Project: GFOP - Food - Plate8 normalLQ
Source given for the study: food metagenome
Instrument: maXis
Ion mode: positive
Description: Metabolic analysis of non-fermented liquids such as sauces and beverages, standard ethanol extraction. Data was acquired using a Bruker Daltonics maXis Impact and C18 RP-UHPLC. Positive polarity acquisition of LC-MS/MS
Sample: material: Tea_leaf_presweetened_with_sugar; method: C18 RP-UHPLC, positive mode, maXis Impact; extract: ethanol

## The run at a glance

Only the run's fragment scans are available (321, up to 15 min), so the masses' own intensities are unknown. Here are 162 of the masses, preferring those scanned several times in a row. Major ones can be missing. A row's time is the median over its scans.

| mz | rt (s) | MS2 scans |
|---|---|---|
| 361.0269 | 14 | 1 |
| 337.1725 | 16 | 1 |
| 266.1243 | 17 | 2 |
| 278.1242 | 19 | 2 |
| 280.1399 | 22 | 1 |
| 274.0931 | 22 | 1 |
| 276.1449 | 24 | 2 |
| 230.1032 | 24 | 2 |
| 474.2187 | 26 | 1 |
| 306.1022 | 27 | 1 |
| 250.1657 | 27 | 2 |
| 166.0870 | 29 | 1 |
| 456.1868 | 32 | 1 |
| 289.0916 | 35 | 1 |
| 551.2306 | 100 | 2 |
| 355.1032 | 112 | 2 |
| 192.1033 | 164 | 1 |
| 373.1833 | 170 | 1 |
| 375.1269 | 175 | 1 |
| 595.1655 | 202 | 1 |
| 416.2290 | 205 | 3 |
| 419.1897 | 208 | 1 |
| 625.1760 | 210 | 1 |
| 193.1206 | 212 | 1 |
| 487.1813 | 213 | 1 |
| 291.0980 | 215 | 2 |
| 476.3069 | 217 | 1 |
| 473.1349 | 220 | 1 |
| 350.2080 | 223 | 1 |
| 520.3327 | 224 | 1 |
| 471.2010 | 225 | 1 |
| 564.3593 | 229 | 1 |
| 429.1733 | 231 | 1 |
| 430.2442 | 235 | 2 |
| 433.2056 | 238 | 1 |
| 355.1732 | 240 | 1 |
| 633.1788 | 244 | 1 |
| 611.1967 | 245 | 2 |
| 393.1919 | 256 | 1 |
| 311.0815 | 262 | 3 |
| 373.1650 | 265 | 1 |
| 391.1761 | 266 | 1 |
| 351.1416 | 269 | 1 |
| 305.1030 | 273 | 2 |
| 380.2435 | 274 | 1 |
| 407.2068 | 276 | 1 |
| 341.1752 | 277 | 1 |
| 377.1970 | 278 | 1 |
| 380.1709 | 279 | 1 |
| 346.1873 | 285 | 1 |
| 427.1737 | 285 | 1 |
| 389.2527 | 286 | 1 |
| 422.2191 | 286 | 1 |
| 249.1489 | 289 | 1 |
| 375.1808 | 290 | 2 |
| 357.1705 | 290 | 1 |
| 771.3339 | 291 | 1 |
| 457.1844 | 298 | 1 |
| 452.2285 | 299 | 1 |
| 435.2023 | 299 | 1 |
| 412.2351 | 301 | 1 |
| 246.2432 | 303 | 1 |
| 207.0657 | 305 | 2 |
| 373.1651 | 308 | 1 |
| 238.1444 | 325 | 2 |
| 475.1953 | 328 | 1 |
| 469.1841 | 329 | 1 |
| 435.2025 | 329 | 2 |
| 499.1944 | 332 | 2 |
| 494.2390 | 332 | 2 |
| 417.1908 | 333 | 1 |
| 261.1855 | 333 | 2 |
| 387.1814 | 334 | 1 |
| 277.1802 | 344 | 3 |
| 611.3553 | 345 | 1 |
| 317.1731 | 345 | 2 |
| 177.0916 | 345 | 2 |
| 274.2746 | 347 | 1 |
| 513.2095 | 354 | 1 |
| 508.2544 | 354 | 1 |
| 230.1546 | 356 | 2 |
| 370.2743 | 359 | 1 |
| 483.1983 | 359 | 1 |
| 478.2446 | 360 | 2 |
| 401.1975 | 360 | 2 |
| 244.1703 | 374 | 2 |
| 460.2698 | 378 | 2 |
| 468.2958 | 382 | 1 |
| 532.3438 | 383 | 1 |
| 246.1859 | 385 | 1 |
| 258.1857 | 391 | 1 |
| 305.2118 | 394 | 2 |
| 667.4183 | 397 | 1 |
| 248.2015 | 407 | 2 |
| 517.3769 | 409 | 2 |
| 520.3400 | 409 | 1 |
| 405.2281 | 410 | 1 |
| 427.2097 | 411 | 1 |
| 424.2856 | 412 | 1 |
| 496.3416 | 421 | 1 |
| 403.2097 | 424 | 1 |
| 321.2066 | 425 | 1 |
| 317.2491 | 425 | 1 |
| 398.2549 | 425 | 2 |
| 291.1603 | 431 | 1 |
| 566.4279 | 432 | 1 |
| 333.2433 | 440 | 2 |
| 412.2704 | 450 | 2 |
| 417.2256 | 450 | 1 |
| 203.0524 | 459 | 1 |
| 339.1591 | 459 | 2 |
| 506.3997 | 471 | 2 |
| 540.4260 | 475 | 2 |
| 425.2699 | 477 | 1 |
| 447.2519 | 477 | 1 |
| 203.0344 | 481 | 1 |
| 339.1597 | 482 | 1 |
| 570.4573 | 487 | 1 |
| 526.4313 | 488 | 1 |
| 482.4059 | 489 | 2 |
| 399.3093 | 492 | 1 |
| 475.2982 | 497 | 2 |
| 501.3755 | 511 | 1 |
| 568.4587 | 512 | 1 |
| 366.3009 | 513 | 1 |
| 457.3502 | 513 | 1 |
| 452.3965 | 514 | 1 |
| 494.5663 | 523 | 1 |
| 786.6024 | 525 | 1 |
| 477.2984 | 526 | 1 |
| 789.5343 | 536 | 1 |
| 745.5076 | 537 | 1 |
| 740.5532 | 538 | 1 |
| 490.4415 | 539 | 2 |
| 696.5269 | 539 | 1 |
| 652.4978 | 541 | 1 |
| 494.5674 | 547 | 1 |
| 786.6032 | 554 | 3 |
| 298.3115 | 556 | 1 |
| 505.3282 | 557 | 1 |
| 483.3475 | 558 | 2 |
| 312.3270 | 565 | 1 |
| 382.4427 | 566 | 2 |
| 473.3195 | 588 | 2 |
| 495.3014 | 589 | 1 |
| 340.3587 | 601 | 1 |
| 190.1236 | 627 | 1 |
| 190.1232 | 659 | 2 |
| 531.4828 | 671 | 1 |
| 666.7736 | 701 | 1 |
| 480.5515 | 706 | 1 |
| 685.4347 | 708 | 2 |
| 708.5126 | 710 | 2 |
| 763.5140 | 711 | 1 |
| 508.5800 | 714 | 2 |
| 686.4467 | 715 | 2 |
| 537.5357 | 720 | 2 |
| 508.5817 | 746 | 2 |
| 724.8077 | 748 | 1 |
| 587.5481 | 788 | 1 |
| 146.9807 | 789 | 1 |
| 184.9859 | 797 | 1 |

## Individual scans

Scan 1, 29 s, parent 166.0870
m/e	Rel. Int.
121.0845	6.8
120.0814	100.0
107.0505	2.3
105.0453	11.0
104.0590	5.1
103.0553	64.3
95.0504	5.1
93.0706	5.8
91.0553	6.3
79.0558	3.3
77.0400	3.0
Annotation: Phenylalanine, C9H11NO2, [M+H]+, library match (level 2). SMILES NC(Cc1ccccc1)C(=O)O.
Fragment ions: 91.0553 C7H7+ benzyl/tropylium; 93.0706 C7H9+ (piece *Cc1ccccc1); 95.0504 C6H7O+ (loss of C3H5NO); 103.0553 C8H7+ (loss of CH5NO2); 120.0814 C8H10N+ phenylalanine immonium

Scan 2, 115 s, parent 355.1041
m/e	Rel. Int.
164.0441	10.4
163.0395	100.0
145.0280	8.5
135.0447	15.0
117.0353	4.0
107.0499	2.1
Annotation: Putatively Chlorogenic Acid (C16H18O9, [M+H]+): O=C(C=Cc1ccc(O)c(O)c1)OC1CC(O)(C(=O)O)CC(O)C1O Could also be Cryptochlorogenic acid (O=C(C=Cc1ccc(O)c(O)c1)OC1C(O)CC(O)(C(=O)O)CC1O).
Fragment ions: 135.0447 C8H7O2+; 145.0280 C9H5O2+; 163.0395 C9H7O3+

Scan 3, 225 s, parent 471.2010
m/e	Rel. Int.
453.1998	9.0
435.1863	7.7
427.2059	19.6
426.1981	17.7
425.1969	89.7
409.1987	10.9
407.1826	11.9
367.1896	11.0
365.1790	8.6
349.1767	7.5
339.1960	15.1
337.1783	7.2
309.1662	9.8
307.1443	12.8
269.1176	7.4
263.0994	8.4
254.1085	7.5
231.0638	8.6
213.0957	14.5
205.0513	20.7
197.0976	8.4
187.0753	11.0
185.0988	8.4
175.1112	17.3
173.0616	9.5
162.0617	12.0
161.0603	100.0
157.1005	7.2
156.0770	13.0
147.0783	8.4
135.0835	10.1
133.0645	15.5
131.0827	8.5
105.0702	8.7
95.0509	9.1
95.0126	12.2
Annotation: [M+H]+ of C26H30O8. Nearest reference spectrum Limonin, C12(C)C(=O)CC3C(C)(C)OC4CC(=O)OCC43C1CCC1(C)C(c3ccoc3)OC(=O)C3OC312; the fit is partial, so an isomer is as likely.
Fragment ions: 95.0126 C5H3O2+; 105.0702 C8H9+; 133.0645 C9H9O+; 161.0603 C10H9O2+; 187.0753 C12H11O2+; 197.0976 C14H13O+; 205.0513 C11H9O4+; 339.1960 C22H27O3+; 367.1896 C23H27O4+; 425.1969 C25H29O6+ (loss of CH2O2)

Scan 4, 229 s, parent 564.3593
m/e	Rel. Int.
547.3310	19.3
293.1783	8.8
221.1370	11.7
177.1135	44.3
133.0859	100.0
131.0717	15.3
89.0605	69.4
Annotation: C24H50O13, [M+NH4]+: dodecaethylene glycol or an isomer (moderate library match). OCCOCCOCCOCCOCCOCCOCCOCCOCCOCCOCCOCCO.
Fragment ions: 89.0605 C4H9O2+; 131.0717 C6H11O3+; 133.0859 C6H13O3+; 177.1135 C8H17O4+

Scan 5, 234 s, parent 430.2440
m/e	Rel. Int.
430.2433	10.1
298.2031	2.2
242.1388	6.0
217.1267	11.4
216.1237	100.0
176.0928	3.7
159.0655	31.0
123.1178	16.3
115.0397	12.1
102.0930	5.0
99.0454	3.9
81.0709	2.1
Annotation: [M+H]+ of C21H35NO8, probably COC(=O)CCC(=O)OCCN1C(C)(C)CC(OC(=O)CCC(=O)OC)CC1(C)C. Confidence 0.78.
Structure candidates for C21H35NO8 [M+H]+, most likely first: 0.78 COC(=O)CCC(=O)OCCN1C(C)(C)CC(OC(=O)CCC(=O)OC)CC1(C)C; 0.22 other
Fragment ions: 115.0397 C5H7O3+ (piece *C(=O)CCC(=O)OC); 123.1178 C9H15+; 159.0655 C7H11O4+ (piece *CCOC(=O)CCC(=O)OC); 216.1237 C10H18NO4+; 242.1388 C12H20NO4+; 430.2433 precursor

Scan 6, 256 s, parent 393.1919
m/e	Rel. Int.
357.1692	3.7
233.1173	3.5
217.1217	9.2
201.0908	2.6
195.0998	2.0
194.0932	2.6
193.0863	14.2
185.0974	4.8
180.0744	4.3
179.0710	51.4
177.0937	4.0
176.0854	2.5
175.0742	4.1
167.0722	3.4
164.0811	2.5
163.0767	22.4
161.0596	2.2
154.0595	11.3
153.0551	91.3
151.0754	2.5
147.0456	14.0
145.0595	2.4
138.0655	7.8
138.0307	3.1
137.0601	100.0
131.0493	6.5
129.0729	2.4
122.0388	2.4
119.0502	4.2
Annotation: [M+H]+ of C21H28O7; best candidate, uncertain: COc1cc(CCC(O)CC(O)CCc2cc(O)c(O)c(OC)c2)ccc1O. Confidence 0.56. Likely class: Diarylheptanoids.
Structure candidates for C21H28O7 [M+H]+, most likely first: 0.56 COc1cc(CCC(O)CC(O)CCc2cc(O)c(O)c(OC)c2)ccc1O; 0.06 COc1ccc(CCC(O)CC(O)CCc2cc(O)c(O)c(OC)c2)cc1O; 0.38 other
Fragment ions: 119.0502 C8H7O+; 131.0493 C9H7O+; 137.0601 C8H9O2+; 147.0456 C9H7O2+; 153.0551 C8H9O3+; 163.0767 C10H11O2+; 179.0710 C10H11O3+; 185.0974 C13H13O+; 193.0863 C11H13O3+

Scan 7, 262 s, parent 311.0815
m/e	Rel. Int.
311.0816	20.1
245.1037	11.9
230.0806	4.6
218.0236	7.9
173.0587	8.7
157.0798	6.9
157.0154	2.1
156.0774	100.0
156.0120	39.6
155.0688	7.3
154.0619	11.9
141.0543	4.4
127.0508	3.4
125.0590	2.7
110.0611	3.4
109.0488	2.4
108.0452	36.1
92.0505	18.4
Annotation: [M+H]+ of C12H14N4O4S, probably Sulfadimethoxine, COc1cc(NS(=O)(=O)c2ccc(N)cc2)nc(OC)n1. Confidence 0.79. Likely class: Benzene and substituted derivatives.
Structure candidates for C12H14N4O4S [M+H]+, most likely first: 0.79 Sulfadimethoxine, COc1cc(NS(=O)(=O)c2ccc(N)cc2)nc(OC)n1; 0.09 sulphamoprine, COc1cc(OC)nc(NS(=O)(=O)c2ccc(N)cc2)n1; 0.05 Sulfadoxine, COc1ncnc(NS(=O)(=O)c2ccc(N)cc2)c1OC; 0.07 other
Fragment ions: 92.0505 C6H6N+ (piece *c1ccc(N)cc1); 108.0452 C6H6NO+; 141.0543 C7H9O3+; 154.0619 C6H8N3O2+ (piece *Nc1cc(OC)nc(OC)n1); 156.0120 C6H6NO2S+ (piece *S(=O)(=O)c1ccc(N)cc1); 156.0774 C6H10N3O2+ (piece *Nc1cc(OC)nc(OC)n1); 218.0236 C6H8N3O4S+ (piece *S(=O)(=O)Nc1cc(OC)nc(OC)n1); 245.1037 C12H13N4O2+ (loss of H2O2S); 311.0816 precursor

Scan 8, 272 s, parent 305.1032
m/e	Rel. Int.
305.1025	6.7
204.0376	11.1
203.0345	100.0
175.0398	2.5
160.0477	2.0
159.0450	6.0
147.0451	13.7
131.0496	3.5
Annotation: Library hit: Oxypeucedanin; C16H16O6; [M+H]+; CC(C)(O)C(O)COc1c2ccoc2cc2oc(=O)ccc12.
Fragment ions: 131.0496 C9H7O+; 147.0451 C9H7O2+; 159.0450 C10H7O2+; 175.0398 C10H7O3+; 203.0345 C11H7O4+ (piece *Oc1c2ccoc2cc2oc(=O)ccc12); 305.1025 precursor

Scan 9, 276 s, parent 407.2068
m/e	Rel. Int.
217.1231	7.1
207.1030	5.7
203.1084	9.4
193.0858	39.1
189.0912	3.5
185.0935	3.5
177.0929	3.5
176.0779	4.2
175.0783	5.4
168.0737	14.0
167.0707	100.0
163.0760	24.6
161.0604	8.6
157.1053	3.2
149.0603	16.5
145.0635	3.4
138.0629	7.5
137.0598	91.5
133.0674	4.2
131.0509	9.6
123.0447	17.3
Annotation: [M+H]+ of C22H30O7; best candidate, uncertain: COc1cc(CCC(O)CC(O)CCc2cc(OC)c(O)c(OC)c2)ccc1O. Confidence 0.66.
Structure candidates for C22H30O7 [M+H]+, most likely first: 0.66 COc1cc(CCC(O)CC(O)CCc2cc(OC)c(O)c(OC)c2)ccc1O; 0.34 other
Fragment ions: 123.0447 C7H7O2+; 137.0598 C8H9O2+; 149.0603 C9H9O2+; 161.0604 C10H9O2+; 163.0760 C10H11O2+; 167.0707 C9H11O3+; 193.0858 C11H13O3+; 203.1084 C13H15O2+; 207.1030 C12H15O3+; 217.1231 C14H17O2+

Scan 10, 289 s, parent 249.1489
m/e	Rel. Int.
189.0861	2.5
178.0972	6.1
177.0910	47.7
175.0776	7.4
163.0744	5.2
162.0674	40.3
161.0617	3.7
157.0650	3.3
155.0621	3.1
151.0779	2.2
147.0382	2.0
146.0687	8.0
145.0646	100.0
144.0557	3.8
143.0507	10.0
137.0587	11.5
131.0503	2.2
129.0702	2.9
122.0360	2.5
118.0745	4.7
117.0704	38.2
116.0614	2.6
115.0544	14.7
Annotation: [M+H-H2O]+ of C15H22O4, probably Gingerol, CCCC(O)CC(=O)CCc1ccc(O)c(OC)c1. Confidence 0.73.
Structure candidates for C15H22O4 [M+H-H2O]+, most likely first: 0.73 Gingerol, CCCC(O)CC(=O)CCc1ccc(O)c(OC)c1; 0.27 other
Fragment ions: 115.0544 C9H7+; 117.0704 C9H9+; 145.0646 C10H9O+; 162.0674 C10H10O2+•; 177.0910 C11H13O2+ (loss of C4H8O)

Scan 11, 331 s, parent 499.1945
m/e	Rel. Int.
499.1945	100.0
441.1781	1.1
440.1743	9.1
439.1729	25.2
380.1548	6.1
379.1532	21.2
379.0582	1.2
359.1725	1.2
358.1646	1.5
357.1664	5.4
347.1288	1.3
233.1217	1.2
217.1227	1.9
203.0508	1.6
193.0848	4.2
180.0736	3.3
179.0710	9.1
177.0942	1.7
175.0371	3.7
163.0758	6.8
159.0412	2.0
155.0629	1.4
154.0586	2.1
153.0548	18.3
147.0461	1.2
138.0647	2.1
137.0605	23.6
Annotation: [M+Na]+ of C25H32O9; best candidate, uncertain: COc1cc(CCC(CC(CCc2cc(O)c(O)c(OC)c2)OC(C)=O)OC(C)=O)ccc1O. Confidence 0.56. Likely class: Diarylheptanoids.
Structure candidates for C25H32O9 [M+Na]+, most likely first: 0.56 COc1cc(CCC(CC(CCc2cc(O)c(O)c(OC)c2)OC(C)=O)OC(C)=O)ccc1O; 0.44 other
Fragment ions: 137.0605 C8H9O2+; 153.0548 C8H9O3+; 163.0758 C10H11O2+; 175.0371 C8H8NaO3+; 179.0710 C10H11O3+; 193.0848 C9H14NaO3+; 217.1227 C14H17O2+; 357.1664 C19H26NaO5+; 439.1729 C23H28NaO7+ (loss of C2H4O2); 499.1945 precursor

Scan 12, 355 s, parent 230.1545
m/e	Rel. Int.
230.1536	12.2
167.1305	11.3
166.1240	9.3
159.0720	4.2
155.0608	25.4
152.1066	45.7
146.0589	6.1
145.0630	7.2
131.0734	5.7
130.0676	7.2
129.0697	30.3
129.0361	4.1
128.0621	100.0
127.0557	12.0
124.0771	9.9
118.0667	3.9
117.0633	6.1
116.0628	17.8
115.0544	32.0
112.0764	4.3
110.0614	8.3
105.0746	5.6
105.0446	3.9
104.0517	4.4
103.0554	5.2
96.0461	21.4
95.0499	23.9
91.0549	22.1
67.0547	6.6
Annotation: Probably FA 11:6 amide of isobutylamine, C15H19NO, as [M+H]+. Confidence 0.78.
Fragment ions: 67.0547 C5H7+; 91.0549 C7H7+; 95.0499 C6H7O+; 103.0554 C8H7+; 110.0614 C6H8NO+; 112.0764 C6H10NO+; 115.0544 C9H7+; 116.0628 C9H8+•; 124.0771 C7H10NO+; 127.0557 C10H7+; 128.0621 C10H8+•; 129.0697 C10H9+; 166.1240 C10H16NO+ (loss of C5H4); 230.1536 precursor

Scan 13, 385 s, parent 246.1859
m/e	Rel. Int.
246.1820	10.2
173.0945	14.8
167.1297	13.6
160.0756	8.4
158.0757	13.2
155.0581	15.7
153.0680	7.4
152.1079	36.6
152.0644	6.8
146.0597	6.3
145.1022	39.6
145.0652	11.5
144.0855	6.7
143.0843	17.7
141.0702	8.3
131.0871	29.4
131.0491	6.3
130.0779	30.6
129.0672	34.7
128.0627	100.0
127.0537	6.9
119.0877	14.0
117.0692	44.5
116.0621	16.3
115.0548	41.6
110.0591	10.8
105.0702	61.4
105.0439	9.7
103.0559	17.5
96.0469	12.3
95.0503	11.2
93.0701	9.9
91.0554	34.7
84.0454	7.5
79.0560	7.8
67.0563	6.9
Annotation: Probably FA 12:5 amide of isobutylamine, C16H23NO, as [M+H]+. Confidence 0.78.
Fragment ions: 84.0454 C4H6NO+; 91.0554 C7H7+; 93.0701 C7H9+; 95.0503 C6H7O+; 105.0702 C8H9+; 115.0548 C9H7+; 116.0621 C9H8+•; 127.0537 C10H7+; 128.0627 C10H8+•; 130.0779 C10H10+•; 131.0491 C9H7O+; 131.0871 C10H11+; 145.0652 C10H9O+; 145.1022 C11H13+; 146.0597 C9H8NO+; 152.1079 C9H14NO+ (loss of C7H10); 160.0756 C10H10NO+ (loss of C6H14)

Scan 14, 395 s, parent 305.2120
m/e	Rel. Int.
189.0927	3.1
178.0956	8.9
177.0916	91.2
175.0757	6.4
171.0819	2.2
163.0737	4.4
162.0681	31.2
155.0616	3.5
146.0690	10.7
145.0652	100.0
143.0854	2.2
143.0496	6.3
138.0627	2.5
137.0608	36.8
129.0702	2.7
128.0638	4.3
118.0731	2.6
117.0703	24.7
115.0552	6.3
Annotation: [M+H-H2O]+ of C19H30O4, probably 8-Gingerol, CCCCCCCC(O)CC(=O)CCc1ccc(O)c(OC)c1. Confidence 0.73.
Structure candidates for C19H30O4 [M+H-H2O]+, most likely first: 0.73 8-Gingerol, CCCCCCCC(O)CC(=O)CCc1ccc(O)c(OC)c1; 0.27 other
Fragment ions: 115.0552 C9H7+; 117.0703 C9H9+; 137.0608 C8H9O2+ (piece *Cc1ccc(O)c(OC)c1); 143.0496 C10H7O+; 145.0652 C10H9O+; 162.0681 C10H10O2+•; 175.0757 C11H11O2+; 177.0916 C11H13O2+

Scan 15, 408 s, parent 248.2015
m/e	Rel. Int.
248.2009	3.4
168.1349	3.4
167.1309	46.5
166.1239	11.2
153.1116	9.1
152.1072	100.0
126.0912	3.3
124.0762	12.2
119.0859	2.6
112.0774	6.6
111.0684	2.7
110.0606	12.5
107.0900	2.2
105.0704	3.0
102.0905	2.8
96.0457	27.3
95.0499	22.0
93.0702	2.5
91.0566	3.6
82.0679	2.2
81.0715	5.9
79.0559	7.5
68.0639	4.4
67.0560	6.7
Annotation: Probably FA 12:4 amide of isobutylamine, C16H25NO, as [M+H]+. Confidence 0.87.
Fragment ions: 95.0499 C6H7O+; 96.0457 C5H6NO+; 110.0606 C6H8NO+; 124.0762 C7H10NO+; 152.1072 C9H14NO+ (loss of C7H12); 166.1239 C10H16NO+ (loss of C6H10); 248.2009 precursor

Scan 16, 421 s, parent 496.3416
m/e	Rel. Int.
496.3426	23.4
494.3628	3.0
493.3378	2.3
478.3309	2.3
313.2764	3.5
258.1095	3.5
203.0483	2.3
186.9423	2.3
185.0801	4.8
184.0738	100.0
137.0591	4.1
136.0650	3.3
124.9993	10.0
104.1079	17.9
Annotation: lysophosphatidylcholine; LPC 16:0; C24H50NO7P; [M+H]+. The spectrum gives chain length, not branching or attachment site.
Fragment ions: 104.1079 C5H14NO+; 124.9993 C2H6O4P+; 184.0738 C5H15NO4P+; 496.3426 precursor

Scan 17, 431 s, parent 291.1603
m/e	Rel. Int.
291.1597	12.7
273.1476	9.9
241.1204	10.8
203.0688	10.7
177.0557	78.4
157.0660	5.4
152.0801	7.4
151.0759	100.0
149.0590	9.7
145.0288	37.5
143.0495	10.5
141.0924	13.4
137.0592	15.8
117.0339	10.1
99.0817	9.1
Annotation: [M+H]+ of C17H22O4; best candidate, uncertain: [6]-Dehydrogingerdione, CCCCCC(=O)CC(=O)C=Cc1ccc(O)c(OC)c1. Confidence 0.65.
Structure candidates for C17H22O4 [M+H]+, most likely first: 0.65 [6]-Dehydrogingerdione, CCCCCC(=O)CC(=O)C=Cc1ccc(O)c(OC)c1; 0.35 other
Fragment ions: 99.0817 C6H11O+; 117.0339 C8H5O+; 141.0924 C8H13O2+; 143.0495 C10H7O+; 145.0288 C9H5O2+; 151.0759 C9H11O2+; 157.0660 C11H9O+; 177.0557 C10H9O3+; 291.1597 precursor

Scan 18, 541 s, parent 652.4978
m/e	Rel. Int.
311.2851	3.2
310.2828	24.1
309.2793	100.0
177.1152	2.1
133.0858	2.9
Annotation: Tentatively CCCCCCCCC=CCCCCCCCC(=O)OCCOCCOCCOCCOCCOCCOCCOCCO or a related isomer (C34H66O10, [M+NH4]+). Confidence 0.60.
Fragment ions: 309.2793 C20H37O2+

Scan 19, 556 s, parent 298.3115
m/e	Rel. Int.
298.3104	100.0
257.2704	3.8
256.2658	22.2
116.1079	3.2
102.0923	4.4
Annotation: Tentatively N-ethylheptadecanamide, CCCCCCCCCCCCCCCCC(=O)NCC or a related isomer (C19H39NO, [M+H]+). Confidence 0.51.
Fragment ions: 102.0923 C5H12NO+; 116.1079 C6H14NO+; 256.2658 C16H34NO+ (loss of C3H6); 298.3104 precursor

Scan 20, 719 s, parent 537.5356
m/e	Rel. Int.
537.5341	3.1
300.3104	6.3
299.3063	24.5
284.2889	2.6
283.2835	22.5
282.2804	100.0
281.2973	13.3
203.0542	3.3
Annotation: Tentatively N-[2-(hexadecanoylamino)ethyl]hexadecanamide, CCCCCCCCCCCCCCCC(=O)NCCNC(=O)CCCCCCCCCCCCCCC or a related isomer (C34H68N2O2, [M+H]+). Confidence 0.68. Likely class: Fatty Acyls.
Fragment ions: 281.2973 C18H37N2+; 282.2804 C18H36NO+; 299.3063 C18H39N2O+; 537.5341 precursor

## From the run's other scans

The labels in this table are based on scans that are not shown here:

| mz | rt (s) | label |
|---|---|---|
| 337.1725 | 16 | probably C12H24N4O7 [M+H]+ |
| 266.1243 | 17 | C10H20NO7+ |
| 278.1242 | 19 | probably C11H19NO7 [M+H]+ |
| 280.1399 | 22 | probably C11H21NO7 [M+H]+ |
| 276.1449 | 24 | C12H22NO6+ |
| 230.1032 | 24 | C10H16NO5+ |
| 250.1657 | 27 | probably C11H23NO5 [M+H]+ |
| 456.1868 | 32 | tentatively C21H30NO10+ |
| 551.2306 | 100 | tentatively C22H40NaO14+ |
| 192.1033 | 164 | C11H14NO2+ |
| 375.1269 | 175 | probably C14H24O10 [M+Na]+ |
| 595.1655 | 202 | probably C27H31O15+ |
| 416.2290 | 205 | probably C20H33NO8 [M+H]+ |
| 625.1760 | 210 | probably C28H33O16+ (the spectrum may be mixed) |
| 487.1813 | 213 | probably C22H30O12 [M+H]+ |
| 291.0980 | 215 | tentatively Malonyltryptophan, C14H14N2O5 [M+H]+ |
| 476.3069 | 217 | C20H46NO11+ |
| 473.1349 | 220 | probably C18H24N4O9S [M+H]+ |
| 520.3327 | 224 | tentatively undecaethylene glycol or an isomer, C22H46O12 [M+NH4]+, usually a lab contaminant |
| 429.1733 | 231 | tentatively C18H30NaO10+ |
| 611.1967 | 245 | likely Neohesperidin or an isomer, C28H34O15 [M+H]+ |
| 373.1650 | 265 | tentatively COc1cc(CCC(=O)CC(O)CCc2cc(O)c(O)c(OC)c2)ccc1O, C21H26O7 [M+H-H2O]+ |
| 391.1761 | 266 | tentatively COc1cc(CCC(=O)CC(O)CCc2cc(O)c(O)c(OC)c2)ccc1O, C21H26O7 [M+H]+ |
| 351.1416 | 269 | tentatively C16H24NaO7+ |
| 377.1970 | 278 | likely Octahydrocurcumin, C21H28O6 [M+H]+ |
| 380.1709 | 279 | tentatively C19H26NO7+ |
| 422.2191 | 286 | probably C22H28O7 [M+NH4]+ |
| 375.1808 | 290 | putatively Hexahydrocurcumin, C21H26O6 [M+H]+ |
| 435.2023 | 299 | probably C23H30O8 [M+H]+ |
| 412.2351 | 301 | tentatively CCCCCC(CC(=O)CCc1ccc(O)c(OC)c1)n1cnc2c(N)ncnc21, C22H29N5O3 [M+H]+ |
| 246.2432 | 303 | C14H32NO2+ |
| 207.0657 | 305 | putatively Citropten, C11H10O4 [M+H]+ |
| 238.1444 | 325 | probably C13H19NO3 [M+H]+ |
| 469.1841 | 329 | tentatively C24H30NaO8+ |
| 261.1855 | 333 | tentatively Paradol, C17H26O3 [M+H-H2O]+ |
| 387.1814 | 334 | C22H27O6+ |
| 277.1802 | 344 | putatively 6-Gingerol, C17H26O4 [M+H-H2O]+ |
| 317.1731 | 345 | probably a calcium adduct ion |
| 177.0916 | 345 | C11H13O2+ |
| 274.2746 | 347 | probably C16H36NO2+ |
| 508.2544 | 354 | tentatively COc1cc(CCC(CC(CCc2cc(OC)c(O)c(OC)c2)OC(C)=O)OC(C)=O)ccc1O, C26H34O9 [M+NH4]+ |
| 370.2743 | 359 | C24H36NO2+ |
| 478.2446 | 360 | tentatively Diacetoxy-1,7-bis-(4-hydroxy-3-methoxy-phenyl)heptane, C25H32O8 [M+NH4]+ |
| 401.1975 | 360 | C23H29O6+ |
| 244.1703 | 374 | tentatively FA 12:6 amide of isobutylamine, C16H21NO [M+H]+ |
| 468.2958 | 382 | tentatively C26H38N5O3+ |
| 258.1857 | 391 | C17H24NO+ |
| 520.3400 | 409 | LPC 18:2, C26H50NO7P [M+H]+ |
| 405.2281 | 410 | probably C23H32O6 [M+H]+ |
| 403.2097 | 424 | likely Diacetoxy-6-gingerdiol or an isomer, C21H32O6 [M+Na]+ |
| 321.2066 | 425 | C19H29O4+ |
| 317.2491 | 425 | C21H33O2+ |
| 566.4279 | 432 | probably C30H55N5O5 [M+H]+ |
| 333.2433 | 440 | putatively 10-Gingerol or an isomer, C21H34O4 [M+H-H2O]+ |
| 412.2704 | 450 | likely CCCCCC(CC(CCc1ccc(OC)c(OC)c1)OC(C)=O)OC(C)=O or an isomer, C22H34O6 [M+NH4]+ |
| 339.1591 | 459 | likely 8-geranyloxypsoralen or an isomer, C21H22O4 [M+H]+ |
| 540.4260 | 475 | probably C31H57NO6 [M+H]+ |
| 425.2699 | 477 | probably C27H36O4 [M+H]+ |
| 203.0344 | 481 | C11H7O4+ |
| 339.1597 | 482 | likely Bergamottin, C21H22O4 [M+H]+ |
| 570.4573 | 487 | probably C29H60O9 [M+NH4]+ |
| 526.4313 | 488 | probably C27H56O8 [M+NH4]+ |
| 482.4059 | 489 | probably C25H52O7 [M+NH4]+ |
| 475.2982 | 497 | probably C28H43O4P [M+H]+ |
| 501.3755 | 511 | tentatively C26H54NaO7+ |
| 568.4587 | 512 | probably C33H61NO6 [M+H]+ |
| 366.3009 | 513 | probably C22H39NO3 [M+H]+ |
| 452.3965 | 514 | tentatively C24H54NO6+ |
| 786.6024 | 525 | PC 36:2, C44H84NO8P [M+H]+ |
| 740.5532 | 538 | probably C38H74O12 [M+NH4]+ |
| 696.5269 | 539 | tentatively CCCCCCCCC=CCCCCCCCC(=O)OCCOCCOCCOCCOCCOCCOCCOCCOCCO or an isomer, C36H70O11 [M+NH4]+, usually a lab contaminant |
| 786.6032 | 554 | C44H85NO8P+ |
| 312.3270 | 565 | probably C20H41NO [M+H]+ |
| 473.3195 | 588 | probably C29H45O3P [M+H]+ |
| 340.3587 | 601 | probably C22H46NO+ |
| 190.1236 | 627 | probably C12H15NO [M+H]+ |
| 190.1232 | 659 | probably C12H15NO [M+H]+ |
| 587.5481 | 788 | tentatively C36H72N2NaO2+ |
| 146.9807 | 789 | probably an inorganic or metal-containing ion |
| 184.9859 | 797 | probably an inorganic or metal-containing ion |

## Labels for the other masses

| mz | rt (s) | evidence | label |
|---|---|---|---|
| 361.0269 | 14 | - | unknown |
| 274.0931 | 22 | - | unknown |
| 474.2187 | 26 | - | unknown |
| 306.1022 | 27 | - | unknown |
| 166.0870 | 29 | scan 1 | putatively Phenylalanine, C9H11NO2 [M+H]+ |
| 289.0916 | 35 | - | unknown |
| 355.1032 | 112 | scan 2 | putatively Chlorogenic Acid or an isomer, C16H18O9 [M+H]+ |
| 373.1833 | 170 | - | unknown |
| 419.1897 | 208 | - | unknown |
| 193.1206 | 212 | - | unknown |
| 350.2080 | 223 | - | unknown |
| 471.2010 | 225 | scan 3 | tentatively Limonin or an isomer, C26H30O8 [M+H]+ |
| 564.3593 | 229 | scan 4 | tentatively dodecaethylene glycol or an isomer, C24H50O13 [M+NH4]+, usually a lab contaminant |
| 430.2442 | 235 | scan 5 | likely COC(=O)CCC(=O)OCCN1C(C)(C)CC(OC(=O)CCC(=O)OC)CC1(C)C, C21H35NO8 [M+H]+, usually a lab contaminant |
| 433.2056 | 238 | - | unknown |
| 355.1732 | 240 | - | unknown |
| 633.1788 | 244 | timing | probably [M+Na]+ of the molecule that gives 611.1967 (likely Neohesperidin or an isomer) |
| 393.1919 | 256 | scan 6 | tentatively COc1cc(CCC(O)CC(O)CCc2cc(O)c(O)c(OC)c2)ccc1O, C21H28O7 [M+H]+ |
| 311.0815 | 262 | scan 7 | likely Sulfadimethoxine, C12H14N4O4S [M+H]+, often an added standard |
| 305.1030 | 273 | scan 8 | putatively Oxypeucedanin, C16H16O6 [M+H]+ |
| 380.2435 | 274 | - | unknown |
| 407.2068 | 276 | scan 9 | tentatively COc1cc(CCC(O)CC(O)CCc2cc(OC)c(O)c(OC)c2)ccc1O, C22H30O7 [M+H]+ |
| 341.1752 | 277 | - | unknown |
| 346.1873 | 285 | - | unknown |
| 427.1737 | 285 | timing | probably [M+Na]+ of the molecule that gives 422.2191 (C22H28O7) |
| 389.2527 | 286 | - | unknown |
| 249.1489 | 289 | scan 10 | likely Gingerol, C15H22O4 [M+H-H2O]+ |
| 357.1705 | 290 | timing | probably [M+H-H2O]+ of the molecule that gives 375.1808 (putatively Hexahydrocurcumin) |
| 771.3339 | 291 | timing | probably [2M+Na]+ of the molecule that gives 375.1808 (putatively Hexahydrocurcumin) |
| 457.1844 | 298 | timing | probably [M+Na]+ of the molecule that gives 435.2023 (C23H30O8) |
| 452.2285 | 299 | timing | probably [M+NH4]+ of the molecule that gives 435.2023 (C23H30O8) |
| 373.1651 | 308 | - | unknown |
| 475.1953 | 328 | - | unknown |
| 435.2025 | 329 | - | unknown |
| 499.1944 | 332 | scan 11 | tentatively COc1cc(CCC(CC(CCc2cc(O)c(O)c(OC)c2)OC(C)=O)OC(C)=O)ccc1O, C25H32O9 [M+Na]+ |
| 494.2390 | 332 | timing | probably [M+NH4]+ of the molecule that gives 499.1944 (C25H32O9) |
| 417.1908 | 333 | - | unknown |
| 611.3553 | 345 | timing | probably [2M+Na]+ of the molecule that gives 277.1802 (putatively 6-Gingerol) |
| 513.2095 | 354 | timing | probably [M+Na]+ of the molecule that gives 508.2544 (C26H34O9) |
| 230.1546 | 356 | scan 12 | likely FA 11:6 amide of isobutylamine, C15H19NO [M+H]+ |
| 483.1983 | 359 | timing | probably [M+Na]+ of the molecule that gives 478.2446 (C25H32O8) |
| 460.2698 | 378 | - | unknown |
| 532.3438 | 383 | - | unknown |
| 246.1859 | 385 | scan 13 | likely FA 12:5 amide of isobutylamine, C16H23NO [M+H]+ |
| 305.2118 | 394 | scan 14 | likely 8-Gingerol, C19H30O4 [M+H-H2O]+ |
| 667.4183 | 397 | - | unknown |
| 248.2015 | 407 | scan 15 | likely FA 12:4 amide of isobutylamine, C16H25NO [M+H]+ |
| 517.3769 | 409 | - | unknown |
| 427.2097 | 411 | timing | probably [M+Na]+ of the molecule that gives 405.2281 (C23H32O6) |
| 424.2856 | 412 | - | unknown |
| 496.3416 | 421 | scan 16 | LPC 16:0, C24H50NO7P [M+H]+ |
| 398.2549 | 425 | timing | probably [M+NH4]+ of the molecule that gives 403.2097 (likely Diacetoxy-6-gingerdiol or an isomer) |
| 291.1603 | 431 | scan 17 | tentatively [6]-Dehydrogingerdione, C17H22O4 [M+H]+ |
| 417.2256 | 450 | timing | probably [M+Na]+ of the molecule that gives 412.2704 (likely CCCCCC(CC(CCc1ccc(OC)c(OC)c1)OC(C)=O)OC(C)=O or an isomer) |
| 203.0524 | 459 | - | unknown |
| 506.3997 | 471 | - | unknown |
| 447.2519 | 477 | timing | probably [M+Na]+ of the molecule that gives 425.2699 (C27H36O4) |
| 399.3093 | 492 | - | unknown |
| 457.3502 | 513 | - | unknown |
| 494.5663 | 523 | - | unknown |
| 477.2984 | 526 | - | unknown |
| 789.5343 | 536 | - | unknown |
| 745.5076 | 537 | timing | probably [M+Na]+ of the molecule that gives 740.5532 (C38H74O12) |
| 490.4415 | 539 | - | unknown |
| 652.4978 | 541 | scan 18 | tentatively CCCCCCCCC=CCCCCCCCC(=O)OCCOCCOCCOCCOCCOCCOCCOCCO or an isomer, C34H66O10 [M+NH4]+, usually a lab contaminant |
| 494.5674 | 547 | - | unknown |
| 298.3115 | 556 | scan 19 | tentatively N-ethylheptadecanamide or an isomer, C19H39NO [M+H]+, usually a lab contaminant |
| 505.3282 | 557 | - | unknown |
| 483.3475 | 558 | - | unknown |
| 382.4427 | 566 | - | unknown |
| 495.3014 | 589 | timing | probably [M+Na]+ of the molecule that gives 473.3195 (C29H45O3P) |
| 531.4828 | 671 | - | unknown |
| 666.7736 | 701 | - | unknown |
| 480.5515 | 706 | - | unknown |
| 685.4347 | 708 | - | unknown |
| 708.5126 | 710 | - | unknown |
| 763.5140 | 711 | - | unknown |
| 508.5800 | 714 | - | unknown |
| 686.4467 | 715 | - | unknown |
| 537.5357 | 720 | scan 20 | tentatively N-[2-(hexadecanoylamino)ethyl]hexadecanamide or an isomer, C34H68N2O2 [M+H]+, usually a lab contaminant |
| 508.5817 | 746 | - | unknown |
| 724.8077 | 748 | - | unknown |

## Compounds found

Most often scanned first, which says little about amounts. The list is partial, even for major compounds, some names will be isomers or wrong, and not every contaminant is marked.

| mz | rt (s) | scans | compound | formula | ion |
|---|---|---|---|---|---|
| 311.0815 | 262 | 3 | likely Sulfadimethoxine, often an added standard | C12H14N4O4S | [M+H]+ |
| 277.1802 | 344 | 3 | putatively 6-Gingerol | C17H26O4 | [M+H-H2O]+ |
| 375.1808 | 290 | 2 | putatively Hexahydrocurcumin | C21H26O6 | [M+H]+ |
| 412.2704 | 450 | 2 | likely CCCCCC(CC(CCc1ccc(OC)c(OC)c1)OC(C)=O)OC(C)=O or an isomer | C22H34O6 | [M+NH4]+ |
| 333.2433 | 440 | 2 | putatively 10-Gingerol or an isomer | C21H34O4 | [M+H-H2O]+ |
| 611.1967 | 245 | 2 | likely Neohesperidin or an isomer | C28H34O15 | [M+H]+ |
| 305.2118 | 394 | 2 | likely 8-Gingerol | C19H30O4 | [M+H-H2O]+ |
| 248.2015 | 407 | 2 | likely FA 12:4 amide of isobutylamine | C16H25NO | [M+H]+ |
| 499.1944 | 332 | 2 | tentatively COc1cc(CCC(CC(CCc2cc(O)c(O)c(OC)c2)OC(C)=O)OC(C)=O)ccc1O | C25H32O9 | [M+Na]+ |
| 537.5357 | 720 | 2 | tentatively N-[2-(hexadecanoylamino)ethyl]hexadecanamide or an isomer, usually a lab contaminant | C34H68N2O2 | [M+H]+ |
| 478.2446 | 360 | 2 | tentatively Diacetoxy-1,7-bis-(4-hydroxy-3-methoxy-phenyl)heptane | C25H32O8 | [M+NH4]+ |
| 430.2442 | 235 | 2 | likely COC(=O)CCC(=O)OCCN1C(C)(C)CC(OC(=O)CCC(=O)OC)CC1(C)C, usually a lab contaminant | C21H35NO8 | [M+H]+ |
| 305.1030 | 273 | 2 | putatively Oxypeucedanin | C16H16O6 | [M+H]+ |
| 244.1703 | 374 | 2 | tentatively FA 12:6 amide of isobutylamine | C16H21NO | [M+H]+ |
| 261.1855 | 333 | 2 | tentatively Paradol | C17H26O3 | [M+H-H2O]+ |
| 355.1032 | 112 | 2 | putatively Chlorogenic Acid or an isomer | C16H18O9 | [M+H]+ |
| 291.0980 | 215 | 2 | tentatively Malonyltryptophan | C14H14N2O5 | [M+H]+ |
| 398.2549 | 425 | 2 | likely Diacetoxy-6-gingerdiol or an isomer | C21H32O6 | probably [M+NH4]+ |
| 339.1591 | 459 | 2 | likely 8-geranyloxypsoralen or an isomer | C21H22O4 | [M+H]+ |
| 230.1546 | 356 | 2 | likely FA 11:6 amide of isobutylamine | C15H19NO | [M+H]+ |
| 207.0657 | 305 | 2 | putatively Citropten | C11H10O4 | [M+H]+ |
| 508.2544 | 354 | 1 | tentatively COc1cc(CCC(CC(CCc2cc(OC)c(O)c(OC)c2)OC(C)=O)OC(C)=O)ccc1O | C26H34O9 | [M+NH4]+ |
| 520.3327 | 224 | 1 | tentatively undecaethylene glycol or an isomer, usually a lab contaminant | C22H46O12 | [M+NH4]+ |
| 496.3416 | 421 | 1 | LPC 16:0 | C24H50NO7P | [M+H]+ |
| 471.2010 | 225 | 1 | tentatively Limonin or an isomer | C26H30O8 | [M+H]+ |
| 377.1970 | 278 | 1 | likely Octahydrocurcumin | C21H28O6 | [M+H]+ |
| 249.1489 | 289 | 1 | likely Gingerol | C15H22O4 | [M+H-H2O]+ |
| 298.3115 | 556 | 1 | tentatively N-ethylheptadecanamide or an isomer, usually a lab contaminant | C19H39NO | [M+H]+ |
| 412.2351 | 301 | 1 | tentatively CCCCCC(CC(=O)CCc1ccc(O)c(OC)c1)n1cnc2c(N)ncnc21 | C22H29N5O3 | [M+H]+ |
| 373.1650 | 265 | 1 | tentatively COc1cc(CCC(=O)CC(O)CCc2cc(O)c(O)c(OC)c2)ccc1O | C21H26O7 | [M+H-H2O]+ |
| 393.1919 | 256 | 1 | tentatively COc1cc(CCC(O)CC(O)CCc2cc(O)c(O)c(OC)c2)ccc1O | C21H28O7 | [M+H]+ |
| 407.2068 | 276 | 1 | tentatively COc1cc(CCC(O)CC(O)CCc2cc(OC)c(O)c(OC)c2)ccc1O | C22H30O7 | [M+H]+ |
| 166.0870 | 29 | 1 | putatively Phenylalanine | C9H11NO2 | [M+H]+ |
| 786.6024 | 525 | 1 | PC 36:2 | C44H84NO8P | [M+H]+ |
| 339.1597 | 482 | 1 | likely Bergamottin | C21H22O4 | [M+H]+ |
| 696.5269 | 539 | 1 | tentatively CCCCCCCCC=CCCCCCCCC(=O)OCCOCCOCCOCCOCCOCCOCCOCCOCCO or an isomer, usually a lab contaminant | C36H70O11 | [M+NH4]+ |
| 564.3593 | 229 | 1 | tentatively dodecaethylene glycol or an isomer, usually a lab contaminant | C24H50O13 | [M+NH4]+ |
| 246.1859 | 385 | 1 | likely FA 12:5 amide of isobutylamine | C16H23NO | [M+H]+ |
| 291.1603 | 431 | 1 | tentatively [6]-Dehydrogingerdione | C17H22O4 | [M+H]+ |
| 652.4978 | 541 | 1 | tentatively CCCCCCCCC=CCCCCCCCC(=O)OCCOCCOCCOCCOCCOCCOCCOCCO or an isomer, usually a lab contaminant | C34H66O10 | [M+NH4]+ |
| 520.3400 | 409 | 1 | LPC 18:2 | C26H50NO7P | [M+H]+ |